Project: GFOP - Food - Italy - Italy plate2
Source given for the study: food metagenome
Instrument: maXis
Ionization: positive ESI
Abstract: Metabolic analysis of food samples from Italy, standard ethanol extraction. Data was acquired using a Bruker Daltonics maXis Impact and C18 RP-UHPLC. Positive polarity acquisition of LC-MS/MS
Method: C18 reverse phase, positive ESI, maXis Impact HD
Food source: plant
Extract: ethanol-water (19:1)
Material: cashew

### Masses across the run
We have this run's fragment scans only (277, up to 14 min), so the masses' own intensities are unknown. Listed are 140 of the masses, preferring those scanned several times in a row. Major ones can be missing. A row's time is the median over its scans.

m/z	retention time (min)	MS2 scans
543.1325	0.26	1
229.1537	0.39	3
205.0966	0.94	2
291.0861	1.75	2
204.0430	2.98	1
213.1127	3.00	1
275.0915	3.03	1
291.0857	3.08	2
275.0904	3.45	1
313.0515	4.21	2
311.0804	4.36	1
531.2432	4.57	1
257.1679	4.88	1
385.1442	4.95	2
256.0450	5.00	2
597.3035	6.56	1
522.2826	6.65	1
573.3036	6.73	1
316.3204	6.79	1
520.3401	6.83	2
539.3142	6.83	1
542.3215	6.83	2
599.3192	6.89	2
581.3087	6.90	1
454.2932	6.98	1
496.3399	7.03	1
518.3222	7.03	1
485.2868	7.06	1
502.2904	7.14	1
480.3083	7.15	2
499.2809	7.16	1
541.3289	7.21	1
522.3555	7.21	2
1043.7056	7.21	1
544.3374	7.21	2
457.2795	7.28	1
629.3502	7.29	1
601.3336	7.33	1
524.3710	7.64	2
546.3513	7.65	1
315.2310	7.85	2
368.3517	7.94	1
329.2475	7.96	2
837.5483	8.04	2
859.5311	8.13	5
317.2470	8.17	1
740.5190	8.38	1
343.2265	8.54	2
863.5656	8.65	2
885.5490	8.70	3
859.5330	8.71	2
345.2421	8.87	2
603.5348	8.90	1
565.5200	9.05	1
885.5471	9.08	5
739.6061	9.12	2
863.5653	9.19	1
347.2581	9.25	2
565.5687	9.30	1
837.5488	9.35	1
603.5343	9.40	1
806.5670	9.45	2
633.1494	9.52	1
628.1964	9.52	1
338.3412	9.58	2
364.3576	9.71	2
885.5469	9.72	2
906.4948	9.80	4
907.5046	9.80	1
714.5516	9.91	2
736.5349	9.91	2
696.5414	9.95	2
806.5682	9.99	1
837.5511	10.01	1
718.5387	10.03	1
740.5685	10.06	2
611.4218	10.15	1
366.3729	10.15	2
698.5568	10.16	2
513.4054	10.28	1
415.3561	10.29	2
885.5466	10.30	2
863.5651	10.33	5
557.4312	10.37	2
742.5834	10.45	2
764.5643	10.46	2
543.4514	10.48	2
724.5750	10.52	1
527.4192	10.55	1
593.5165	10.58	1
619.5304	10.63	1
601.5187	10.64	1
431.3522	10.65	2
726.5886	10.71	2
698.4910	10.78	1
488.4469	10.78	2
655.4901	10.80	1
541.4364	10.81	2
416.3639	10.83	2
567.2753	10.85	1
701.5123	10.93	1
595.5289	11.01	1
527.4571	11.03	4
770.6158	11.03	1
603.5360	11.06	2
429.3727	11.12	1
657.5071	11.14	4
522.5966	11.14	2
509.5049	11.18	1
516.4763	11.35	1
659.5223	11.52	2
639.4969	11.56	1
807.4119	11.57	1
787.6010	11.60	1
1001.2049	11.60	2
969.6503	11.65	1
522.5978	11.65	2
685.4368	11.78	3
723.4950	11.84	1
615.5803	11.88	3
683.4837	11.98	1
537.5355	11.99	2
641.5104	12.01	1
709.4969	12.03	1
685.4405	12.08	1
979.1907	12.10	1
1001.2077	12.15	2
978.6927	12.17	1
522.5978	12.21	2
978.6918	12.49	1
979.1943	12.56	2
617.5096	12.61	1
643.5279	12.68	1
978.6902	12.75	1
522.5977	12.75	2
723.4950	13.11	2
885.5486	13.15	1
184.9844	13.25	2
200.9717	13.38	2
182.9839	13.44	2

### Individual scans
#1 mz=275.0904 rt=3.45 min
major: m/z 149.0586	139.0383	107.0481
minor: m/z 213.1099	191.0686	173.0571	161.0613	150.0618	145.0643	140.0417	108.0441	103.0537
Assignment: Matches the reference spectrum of Afzelechin. Formula C15H14O5, ion [M+H]+, structure Oc1ccc(C2Oc3cc(O)cc(O)c3CC2O)cc1.
Peak formulas, by exact mass:
- 103.0537 C8H7+
- 107.0481 C7H7O+ hydroxybenzyl
- 139.0383 C7H7O3+
- 145.0643 C10H9O+
- 149.0586 C9H9O2+
- 191.0686 C11H11O3+ (C4H4O2 lost)

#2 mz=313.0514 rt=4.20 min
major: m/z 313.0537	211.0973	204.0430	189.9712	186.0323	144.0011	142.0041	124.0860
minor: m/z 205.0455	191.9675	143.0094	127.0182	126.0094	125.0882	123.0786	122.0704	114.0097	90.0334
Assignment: [M+H]+ of C12H13ClN4O2S; best candidate, uncertain: Cc1cc(C)nc(NS(=O)(=O)c2ccc(N)c(Cl)c2)n1. Estimated probability 0.65.
Peak formulas, by exact mass:
- 90.0334 C6H4N+
- 114.0097 C5H5ClN+
- 122.0704 C6H8N3+
- 123.0786 C8H11O+
- 124.0860 C6H10N3+
- 126.0094 C6H5ClN+
- 142.0041 C6H5ClNO+
- 186.0323 C6H8N3O2S+
- 189.9712 C6H5ClNO2S+
- 204.0430 C11H9ClN2+•
- 211.0973 C12H11N4+
Candidates for C12H13ClN4O2S [M+H]+, with the chance of each:
- Cc1cc(C)nc(NS(=O)(=O)c2ccc(N)c(Cl)c2)n1, p=0.65
- Cc1cc(C)nc(NS(=O)(=O)c2ccc(N)cc2Cl)n1, p=0.05
- not listed, p=0.30

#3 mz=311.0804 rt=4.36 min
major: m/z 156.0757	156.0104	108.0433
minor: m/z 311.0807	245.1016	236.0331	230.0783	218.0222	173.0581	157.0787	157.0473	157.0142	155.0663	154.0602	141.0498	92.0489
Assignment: [M+H]+ of C12H14N4O4S, probably Sulfadimethoxine, COc1cc(NS(=O)(=O)c2ccc(N)cc2)nc(OC)n1. Estimated probability 0.79.
Peak formulas, by exact mass:
- 92.0489 C6H6N+
- 108.0433 C6H6NO+
- 154.0602 C6H8N3O2+
- 156.0104 C6H6NO2S+
- 156.0757 C6H10N3O2+
- 218.0222 C6H8N3O4S+ (C6H7N lost)
- 245.1016 C12H13N4O2+ (H2O2S lost)
- 311.0807 precursor
Candidates for C12H14N4O4S [M+H]+, with the chance of each:
- Sulfadimethoxine, COc1cc(NS(=O)(=O)c2ccc(N)cc2)nc(OC)n1, p=0.79
- sulphamoprine, COc1cc(OC)nc(NS(=O)(=O)c2ccc(N)cc2)n1, p=0.09
- Sulfadoxine, COc1ncnc(NS(=O)(=O)c2ccc(N)cc2)c1OC, p=0.05
- not listed, p=0.07

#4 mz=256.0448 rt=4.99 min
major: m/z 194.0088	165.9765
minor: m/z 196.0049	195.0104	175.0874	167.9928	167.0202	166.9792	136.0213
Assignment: [M+H]+ of C11H13NO2S2, probably 2-[2-(1,3-benzothiazol-2-ylsulfanyl)ethoxy]ethanol, OCCOCCSc1nc2ccccc2s1. Estimated probability 0.79.
Peak formulas, by exact mass:
- 136.0213 C7H6NS+
- 165.9765 C7H4NS2+ (C4H10O2 lost)
- 167.9928 C7H6NS2+ (C4H8O2 lost)
- 194.0088 C9H8NS2+ (C2H6O2 lost)
Candidates for C11H13NO2S2 [M+H]+, with the chance of each:
- 2-[2-(1,3-benzothiazol-2-ylsulfanyl)ethoxy]ethanol, OCCOCCSc1nc2ccccc2s1, p=0.79
- not listed, p=0.21

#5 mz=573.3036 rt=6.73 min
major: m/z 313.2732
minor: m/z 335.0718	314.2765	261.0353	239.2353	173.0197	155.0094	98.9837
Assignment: Likely the lipid LPI 16:0 (C25H49O12P, [M+H]+). Estimated probability 0.90.
Peak formulas, by exact mass:
- 98.9837 H4O4P+
- 155.0094 C3H8O5P+
- 313.2732 C19H37O3+

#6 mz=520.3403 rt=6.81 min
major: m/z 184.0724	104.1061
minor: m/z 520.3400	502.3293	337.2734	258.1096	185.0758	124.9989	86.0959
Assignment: LPC 18:2, C26H50NO7P, [M+H]+; lysophosphatidylcholine by its class-specific fragments. The chain is known only by its carbons and double bonds.
Peak formulas, by exact mass:
- 104.1061 C5H14NO+
- 124.9989 C2H6O4P+
- 184.0724 C5H15NO4P+
- 502.3293 C26H49NO6P+ (H2O lost)
- 520.3400 precursor

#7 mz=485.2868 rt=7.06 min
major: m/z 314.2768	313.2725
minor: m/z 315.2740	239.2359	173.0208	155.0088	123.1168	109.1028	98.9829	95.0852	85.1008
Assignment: [M+H]+ of LPG 16:0, C22H45O9P; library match, given at the level the spectrum supports.
Peak formulas, by exact mass:
- 155.0088 C3H8O5P+
- 239.2359 C16H31O+
- 313.2725 C19H37O3+

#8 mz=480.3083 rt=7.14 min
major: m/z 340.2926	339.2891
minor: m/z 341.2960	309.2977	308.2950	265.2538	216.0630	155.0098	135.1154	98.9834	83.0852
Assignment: Level 3: LPE 18:1 | C23H46NO7P | [M+H]+.
Peak formulas, by exact mass:
- 339.2891 C21H39O3+

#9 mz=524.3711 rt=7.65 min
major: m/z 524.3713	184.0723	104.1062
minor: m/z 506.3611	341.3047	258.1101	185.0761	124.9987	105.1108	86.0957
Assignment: Lipid: LPC 18:0 (C26H54NO7P, [M+H]+). The spectrum gives chain length, not branching or attachment site.
Peak formulas, by exact mass:
- 104.1062 C5H14NO+
- 124.9987 C2H6O4P+
- 184.0723 C5H15NO4P+
- 524.3713 precursor

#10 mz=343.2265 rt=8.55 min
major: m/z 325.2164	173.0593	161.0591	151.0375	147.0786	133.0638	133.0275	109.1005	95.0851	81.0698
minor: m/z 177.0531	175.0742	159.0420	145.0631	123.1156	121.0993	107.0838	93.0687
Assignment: C22H30O3, seen as [M+H]+. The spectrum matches 2-Hydroxy-6-[(8Z,11Z)-8,11,14-pentadecatrien-1-yl]benzoic acid, C=CCC=CCC=CCCCCCCCc1cccc(O)c1C(=O)O (MSI level 2). Chain isomers are possible.
Peak formulas, by exact mass:
- 81.0698 C6H9+
- 93.0687 C7H9+
- 95.0851 C7H11+
- 107.0838 C8H11+
- 109.1005 C8H13+
- 121.0993 C9H13+
- 123.1156 C9H15+
- 133.0275 C8H5O2+
- 133.0638 C9H9O+
- 145.0631 C10H9O+
- 147.0786 C10H11O+
- 151.0375 C8H7O3+
- 159.0420 C10H7O2+
- 161.0591 C10H9O2+
- 173.0593 C11H9O2+
- 175.0742 C11H11O2+
- 177.0531 C10H9O3+

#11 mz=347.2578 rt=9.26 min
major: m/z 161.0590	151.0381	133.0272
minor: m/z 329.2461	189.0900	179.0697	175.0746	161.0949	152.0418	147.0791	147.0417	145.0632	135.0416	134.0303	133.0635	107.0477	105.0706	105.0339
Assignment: Level 3: C22H34O3 | [M+H]+ | Ginkgolic acid or isomer | CCCCCCC=CCCCCCCCc1cccc(O)c1C(=O)O The spectrum does not place double bonds or branches.
Peak formulas, by exact mass:
- 107.0477 C7H7O+
- 133.0272 C8H5O2+
- 133.0635 C9H9O+
- 145.0632 C10H9O+
- 147.0791 C10H11O+
- 151.0381 C8H7O3+
- 161.0590 C10H9O2+
- 161.0949 C11H13O+
- 175.0746 C11H11O2+
- 179.0697 C10H11O3+
- 189.0900 C12H13O2+
- 329.2461 C22H33O2+ (H2O lost)

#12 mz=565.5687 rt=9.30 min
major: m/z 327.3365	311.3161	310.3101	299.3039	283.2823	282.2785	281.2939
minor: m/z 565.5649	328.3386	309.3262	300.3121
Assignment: [M+H]+ of C36H72N2O2; probably N-[2-(hexadecanoylamino)ethyl]octadecanamide, CCCCCCCCCCCCCCCCCC(=O)NCCNC(=O)CCCCCCCCCCCCCCC or a near isomer. Estimated probability 0.73.
Peak formulas, by exact mass:
- 281.2939 C18H37N2+
- 282.2785 C18H36NO+
- 299.3039 C18H39N2O+
- 309.3262 C20H41N2+
- 310.3101 C20H40NO+
- 327.3365 C20H43N2O+
- 565.5649 precursor

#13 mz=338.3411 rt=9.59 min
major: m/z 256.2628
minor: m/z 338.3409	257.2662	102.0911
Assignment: [M+H]+ of C22H43NO; probably N-cyclohexylhexadecanamide, CCCCCCCCCCCCCCCC(=O)NC1CCCCC1 or a near isomer. Estimated probability 0.75.
Peak formulas, by exact mass:
- 256.2628 C16H34NO+ (C6H10 lost)
- 338.3409 precursor

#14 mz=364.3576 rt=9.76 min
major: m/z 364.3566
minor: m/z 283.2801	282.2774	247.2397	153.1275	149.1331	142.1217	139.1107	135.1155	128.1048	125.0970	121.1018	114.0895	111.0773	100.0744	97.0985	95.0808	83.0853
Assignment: Tentatively the lipid FA 18:1 amide of cyclohexylamine (C24H45NO, [M+H]+). Estimated probability 0.54.
Peak formulas, by exact mass:
- 83.0853 C6H11+
- 100.0744 C5H10NO+
- 114.0895 C6H12NO+
- 135.1155 C10H15+
- 139.1107 C9H15O+
- 142.1217 C8H16NO+
- 153.1275 C10H17O+
- 247.2397 C18H31+
- 282.2774 C18H36NO+ (C6H10 lost)
- 364.3566 precursor

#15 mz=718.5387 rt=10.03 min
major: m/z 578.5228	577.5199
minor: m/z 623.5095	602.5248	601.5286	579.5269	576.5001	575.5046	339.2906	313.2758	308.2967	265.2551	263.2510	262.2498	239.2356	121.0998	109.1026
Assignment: Lipid: PE 34:1 (C39H76NO8P, [M+H]+). Only the total of carbons and double bonds is known.
Peak formulas, by exact mass:
- 121.0998 C9H13+
- 239.2356 C16H31O+
- 262.2498 C18H32N+

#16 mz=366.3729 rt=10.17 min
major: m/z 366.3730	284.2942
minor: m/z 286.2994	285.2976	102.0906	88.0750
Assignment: [M+H]+ of C24H47NO; probably N-cyclohexyloctadecanamide, CCCCCCCCCCCCCCCCCC(=O)NC1CCCCC1 or a near isomer. Estimated probability 0.78.
Peak formulas, by exact mass:
- 284.2942 C18H38NO+ (C6H10 lost)
- 366.3730 precursor

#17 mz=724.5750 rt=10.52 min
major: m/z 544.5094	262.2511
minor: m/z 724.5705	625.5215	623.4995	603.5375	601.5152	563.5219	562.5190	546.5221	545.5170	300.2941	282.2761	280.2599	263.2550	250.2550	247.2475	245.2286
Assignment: Level 3: C42H77NO8 | [M+H]+ | HexCer 18:2;O2/18:1 or isomer.
Peak formulas, by exact mass:
- 262.2511 C18H32N+
- 280.2599 C18H34NO+
- 282.2761 C18H36NO+
- 546.5221 C36H68NO2+
- 562.5190 C36H68NO3+
- 724.5705 precursor

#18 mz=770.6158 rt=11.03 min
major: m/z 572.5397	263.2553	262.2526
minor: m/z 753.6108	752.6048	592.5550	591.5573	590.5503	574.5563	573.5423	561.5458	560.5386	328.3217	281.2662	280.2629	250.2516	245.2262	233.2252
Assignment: [M+H]+ of HexCer 38:2;O3, C44H83NO9. Estimated probability 0.99.
Peak formulas, by exact mass:
- 233.2252 C17H29+
- 245.2262 C18H29+
- 250.2516 C17H32N+
- 262.2526 C18H32N+
- 280.2629 C18H34NO+
- 560.5386 C37H70NO2+
- 572.5397 C38H70NO2+
- 590.5503 C38H72NO3+

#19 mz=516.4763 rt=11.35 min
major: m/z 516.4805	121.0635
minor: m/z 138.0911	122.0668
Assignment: Tentatively N-[2-(4-hydroxyphenyl)ethyl]hexacosanamide, CCCCCCCCCCCCCCCCCCCCCCCCCC(=O)NCCc1ccc(O)cc1 or a related isomer (C34H61NO2, [M+H]+). Estimated probability 0.57.
Peak formulas, by exact mass:
- 121.0635 C8H9O+
- 138.0911 C8H12NO+

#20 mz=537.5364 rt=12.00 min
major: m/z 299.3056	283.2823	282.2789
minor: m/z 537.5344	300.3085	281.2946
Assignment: Tentatively N-[2-(hexadecanoylamino)ethyl]hexadecanamide, CCCCCCCCCCCCCCCC(=O)NCCNC(=O)CCCCCCCCCCCCCCC or a related isomer (C34H68N2O2, [M+H]+). Estimated probability 0.68.
Peak formulas, by exact mass:
- 281.2946 C18H37N2+
- 282.2789 C18H36NO+
- 299.3056 C18H39N2O+
- 537.5344 precursor

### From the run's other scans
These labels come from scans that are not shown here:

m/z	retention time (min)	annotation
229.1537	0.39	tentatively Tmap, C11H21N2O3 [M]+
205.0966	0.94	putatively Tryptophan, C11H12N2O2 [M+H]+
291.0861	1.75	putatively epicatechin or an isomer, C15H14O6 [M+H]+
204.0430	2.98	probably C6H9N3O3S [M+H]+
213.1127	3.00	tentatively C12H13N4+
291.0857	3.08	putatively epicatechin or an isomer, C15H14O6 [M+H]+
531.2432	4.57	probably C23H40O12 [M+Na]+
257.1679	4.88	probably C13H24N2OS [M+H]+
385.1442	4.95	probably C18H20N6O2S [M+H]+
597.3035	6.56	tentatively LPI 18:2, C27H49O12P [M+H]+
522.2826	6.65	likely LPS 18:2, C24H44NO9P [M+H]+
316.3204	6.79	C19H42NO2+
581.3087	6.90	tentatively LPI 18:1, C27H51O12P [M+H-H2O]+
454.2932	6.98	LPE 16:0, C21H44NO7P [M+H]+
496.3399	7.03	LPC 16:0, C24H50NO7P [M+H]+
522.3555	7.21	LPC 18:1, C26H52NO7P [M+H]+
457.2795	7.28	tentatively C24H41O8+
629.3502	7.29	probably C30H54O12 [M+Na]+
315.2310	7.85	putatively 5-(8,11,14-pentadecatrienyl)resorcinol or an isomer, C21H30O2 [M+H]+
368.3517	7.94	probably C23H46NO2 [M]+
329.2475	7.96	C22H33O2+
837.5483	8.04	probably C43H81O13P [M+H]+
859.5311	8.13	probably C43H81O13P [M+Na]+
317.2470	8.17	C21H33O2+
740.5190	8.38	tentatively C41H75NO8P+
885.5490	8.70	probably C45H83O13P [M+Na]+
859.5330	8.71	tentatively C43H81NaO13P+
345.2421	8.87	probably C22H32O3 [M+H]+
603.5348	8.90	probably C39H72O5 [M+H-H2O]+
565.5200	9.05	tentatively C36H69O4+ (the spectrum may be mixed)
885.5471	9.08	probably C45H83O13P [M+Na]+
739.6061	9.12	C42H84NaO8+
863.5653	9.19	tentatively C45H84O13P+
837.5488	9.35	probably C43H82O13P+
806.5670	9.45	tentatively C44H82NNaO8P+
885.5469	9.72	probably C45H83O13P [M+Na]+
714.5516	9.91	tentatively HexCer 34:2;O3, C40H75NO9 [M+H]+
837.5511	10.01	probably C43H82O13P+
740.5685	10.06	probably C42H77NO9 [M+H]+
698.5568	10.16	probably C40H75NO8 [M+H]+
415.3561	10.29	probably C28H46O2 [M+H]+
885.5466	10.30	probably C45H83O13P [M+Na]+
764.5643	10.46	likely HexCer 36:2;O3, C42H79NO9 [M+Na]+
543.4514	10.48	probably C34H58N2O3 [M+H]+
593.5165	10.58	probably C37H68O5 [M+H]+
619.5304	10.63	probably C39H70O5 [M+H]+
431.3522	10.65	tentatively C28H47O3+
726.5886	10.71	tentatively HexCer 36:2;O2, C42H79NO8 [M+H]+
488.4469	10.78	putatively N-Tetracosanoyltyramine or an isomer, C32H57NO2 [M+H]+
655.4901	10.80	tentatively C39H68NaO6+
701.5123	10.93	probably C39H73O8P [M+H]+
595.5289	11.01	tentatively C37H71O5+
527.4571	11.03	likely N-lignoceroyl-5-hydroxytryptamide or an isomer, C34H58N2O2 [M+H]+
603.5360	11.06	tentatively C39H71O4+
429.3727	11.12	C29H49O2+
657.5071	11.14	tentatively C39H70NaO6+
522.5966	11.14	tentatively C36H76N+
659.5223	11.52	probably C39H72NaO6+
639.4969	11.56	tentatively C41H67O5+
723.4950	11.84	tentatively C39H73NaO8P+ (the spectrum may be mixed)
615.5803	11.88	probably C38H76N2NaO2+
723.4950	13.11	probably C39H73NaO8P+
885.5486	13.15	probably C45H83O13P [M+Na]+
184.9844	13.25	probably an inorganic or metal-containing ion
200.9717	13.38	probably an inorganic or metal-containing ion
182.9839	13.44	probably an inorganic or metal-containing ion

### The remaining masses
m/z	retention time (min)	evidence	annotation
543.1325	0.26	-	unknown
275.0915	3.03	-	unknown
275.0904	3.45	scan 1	putatively Afzelechin, C15H14O5 [M+H]+
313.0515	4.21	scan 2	tentatively Cc1cc(C)nc(NS(=O)(=O)c2ccc(N)c(Cl)c2)n1, C12H13ClN4O2S [M+H]+, often an added standard
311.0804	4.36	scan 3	likely Sulfadimethoxine, C12H14N4O4S [M+H]+, often an added standard
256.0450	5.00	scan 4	likely 2-[2-(1,3-benzothiazol-2-ylsulfanyl)ethoxy]ethanol, C11H13NO2S2 [M+H]+, usually a lab contaminant
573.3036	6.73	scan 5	likely LPI 16:0, C25H49O12P [M+H]+
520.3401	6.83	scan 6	LPC 18:2, C26H50NO7P [M+H]+
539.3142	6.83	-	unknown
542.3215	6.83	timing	probably [M+Na]+ of the molecule that gives 520.3401 (LPC 18:2)
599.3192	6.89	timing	probably [M+H]+ of the molecule that gives 581.3087 (tentatively LPI 18:1)
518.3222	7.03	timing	probably [M+Na]+ of the molecule that gives 496.3399 (LPC 16:0)
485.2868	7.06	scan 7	putatively LPG 16:0, C22H45O9P [M+H]+
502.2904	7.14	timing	probably [M+Na]+ of the molecule that gives 480.3083 (LPE 18:1)
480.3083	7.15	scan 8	LPE 18:1, C23H46NO7P [M+H]+
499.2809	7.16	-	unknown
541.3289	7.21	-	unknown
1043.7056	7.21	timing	probably [2M+H]+ of the molecule that gives 522.3555 (LPC 18:1)
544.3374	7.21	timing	probably [M+Na]+ of the molecule that gives 522.3555 (LPC 18:1)
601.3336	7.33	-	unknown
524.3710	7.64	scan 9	LPC 18:0, C26H54NO7P [M+H]+
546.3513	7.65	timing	probably [M+Na]+ of the molecule that gives 524.3710 (LPC 18:0)
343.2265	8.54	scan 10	putatively 2-Hydroxy-6-[(8Z,11Z)-8,11,14-pentadecatrien-1-yl]benzoic acid or an isomer, C22H30O3 [M+H]+
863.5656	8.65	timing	probably [M+H]+ of the molecule that gives 885.5490 (C45H83O13P)
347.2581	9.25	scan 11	tentatively Ginkgolic acid or an isomer, C22H34O3 [M+H]+
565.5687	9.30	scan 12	likely N-[2-(hexadecanoylamino)ethyl]octadecanamide or an isomer, C36H72N2O2 [M+H]+, usually a lab contaminant
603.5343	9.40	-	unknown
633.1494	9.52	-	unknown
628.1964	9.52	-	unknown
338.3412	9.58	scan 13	likely N-cyclohexylhexadecanamide or an isomer, C22H43NO [M+H]+, usually a lab contaminant
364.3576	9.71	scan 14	tentatively FA 18:1 amide of cyclohexylamine, C24H45NO [M+H]+, usually a lab contaminant
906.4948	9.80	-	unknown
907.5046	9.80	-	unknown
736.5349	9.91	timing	probably [M+Na]+ of the molecule that gives 714.5516 (tentatively HexCer 34:2;O3)
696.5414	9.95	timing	probably [M+H-H2O]+ of the molecule that gives 714.5516 (tentatively HexCer 34:2;O3)
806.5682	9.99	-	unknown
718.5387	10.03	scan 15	PE 34:1, C39H76NO8P [M+H]+
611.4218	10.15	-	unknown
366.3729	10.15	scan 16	likely N-cyclohexyloctadecanamide or an isomer, C24H47NO [M+H]+, usually a lab contaminant
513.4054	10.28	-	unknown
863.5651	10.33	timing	probably [M+H]+ of the molecule that gives 885.5466 (C45H83O13P)
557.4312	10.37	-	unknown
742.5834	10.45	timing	probably [M+H]+ of the molecule that gives 764.5643 (likely HexCer 36:2;O3)
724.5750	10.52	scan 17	tentatively HexCer 18:2;O2/18:1 or an isomer, C42H77NO8 [M+H]+
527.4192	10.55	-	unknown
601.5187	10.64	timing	probably [M+H-H2O]+ of the molecule that gives 619.5304 (C39H70O5)
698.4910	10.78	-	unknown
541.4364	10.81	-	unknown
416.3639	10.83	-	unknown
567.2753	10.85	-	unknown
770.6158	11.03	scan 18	HexCer 38:2;O3, C44H83NO9 [M+H]+
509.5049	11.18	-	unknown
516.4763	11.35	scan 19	tentatively N-[2-(4-hydroxyphenyl)ethyl]hexacosanamide or an isomer, C34H61NO2 [M+H]+
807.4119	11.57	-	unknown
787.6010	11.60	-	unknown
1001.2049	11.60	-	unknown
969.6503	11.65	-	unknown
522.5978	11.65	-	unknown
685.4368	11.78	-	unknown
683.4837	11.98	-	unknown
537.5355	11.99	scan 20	tentatively N-[2-(hexadecanoylamino)ethyl]hexadecanamide or an isomer, C34H68N2O2 [M+H]+, usually a lab contaminant
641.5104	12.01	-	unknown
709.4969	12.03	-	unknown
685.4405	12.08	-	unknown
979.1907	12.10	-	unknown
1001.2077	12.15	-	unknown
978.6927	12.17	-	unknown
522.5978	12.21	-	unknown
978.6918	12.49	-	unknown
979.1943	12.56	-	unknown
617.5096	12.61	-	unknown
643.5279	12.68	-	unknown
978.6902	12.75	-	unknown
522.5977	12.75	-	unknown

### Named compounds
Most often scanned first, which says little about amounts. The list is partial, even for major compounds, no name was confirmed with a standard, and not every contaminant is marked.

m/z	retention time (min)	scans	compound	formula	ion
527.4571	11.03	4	likely N-lignoceroyl-5-hydroxytryptamide or an isomer	C34H58N2O2	[M+H]+
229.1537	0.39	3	tentatively Tmap	C11H21N2O3	[M]+
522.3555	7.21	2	LPC 18:1	C26H52NO7P	[M+H]+
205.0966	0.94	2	putatively Tryptophan	C11H12N2O2	[M+H]+
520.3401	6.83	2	LPC 18:2	C26H50NO7P	[M+H]+
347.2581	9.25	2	tentatively Ginkgolic acid or an isomer	C22H34O3	[M+H]+
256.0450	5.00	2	likely 2-[2-(1,3-benzothiazol-2-ylsulfanyl)ethoxy]ethanol, usually a lab contaminant	C11H13NO2S2	[M+H]+
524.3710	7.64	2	LPC 18:0	C26H54NO7P	[M+H]+
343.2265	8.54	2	putatively 2-Hydroxy-6-[(8Z,11Z)-8,11,14-pentadecatrien-1-yl]benzoic acid or an isomer	C22H30O3	[M+H]+
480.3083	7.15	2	LPE 18:1	C23H46NO7P	[M+H]+
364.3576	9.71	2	tentatively FA 18:1 amide of cyclohexylamine, usually a lab contaminant	C24H45NO	[M+H]+
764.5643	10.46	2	likely HexCer 36:2;O3	C42H79NO9	[M+Na]+
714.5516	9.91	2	tentatively HexCer 34:2;O3	C40H75NO9	[M+H]+
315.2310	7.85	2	putatively 5-(8,11,14-pentadecatrienyl)resorcinol or an isomer	C21H30O2	[M+H]+
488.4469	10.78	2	putatively N-Tetracosanoyltyramine or an isomer	C32H57NO2	[M+H]+
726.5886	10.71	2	tentatively HexCer 36:2;O2	C42H79NO8	[M+H]+
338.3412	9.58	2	likely N-cyclohexylhexadecanamide or an isomer, usually a lab contaminant	C22H43NO	[M+H]+
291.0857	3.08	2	putatively epicatechin or an isomer	C15H14O6	[M+H]+
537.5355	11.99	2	tentatively N-[2-(hexadecanoylamino)ethyl]hexadecanamide or an isomer, usually a lab contaminant	C34H68N2O2	[M+H]+
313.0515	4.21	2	tentatively Cc1cc(C)nc(NS(=O)(=O)c2ccc(N)c(Cl)c2)n1, often an added standard	C12H13ClN4O2S	[M+H]+
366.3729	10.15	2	likely N-cyclohexyloctadecanamide or an isomer, usually a lab contaminant	C24H47NO	[M+H]+
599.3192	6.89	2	tentatively LPI 18:1	C27H51O12P	probably [M+H]+
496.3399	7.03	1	LPC 16:0	C24H50NO7P	[M+H]+
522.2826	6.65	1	likely LPS 18:2	C24H44NO9P	[M+H]+
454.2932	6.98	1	LPE 16:0	C21H44NO7P	[M+H]+
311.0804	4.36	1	likely Sulfadimethoxine, often an added standard	C12H14N4O4S	[M+H]+
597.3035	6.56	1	tentatively LPI 18:2	C27H49O12P	[M+H]+
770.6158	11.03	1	HexCer 38:2;O3	C44H83NO9	[M+H]+
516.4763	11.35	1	tentatively N-[2-(4-hydroxyphenyl)ethyl]hexacosanamide or an isomer	C34H61NO2	[M+H]+
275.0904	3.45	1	putatively Afzelechin	C15H14O5	[M+H]+
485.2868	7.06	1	putatively LPG 16:0	C22H45O9P	[M+H]+
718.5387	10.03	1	PE 34:1	C39H76NO8P	[M+H]+
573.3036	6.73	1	likely LPI 16:0	C25H49O12P	[M+H]+
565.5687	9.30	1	likely N-[2-(hexadecanoylamino)ethyl]octadecanamide or an isomer, usually a lab contaminant	C36H72N2O2	[M+H]+
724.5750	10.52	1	tentatively HexCer 18:2;O2/18:1 or an isomer	C42H77NO8	[M+H]+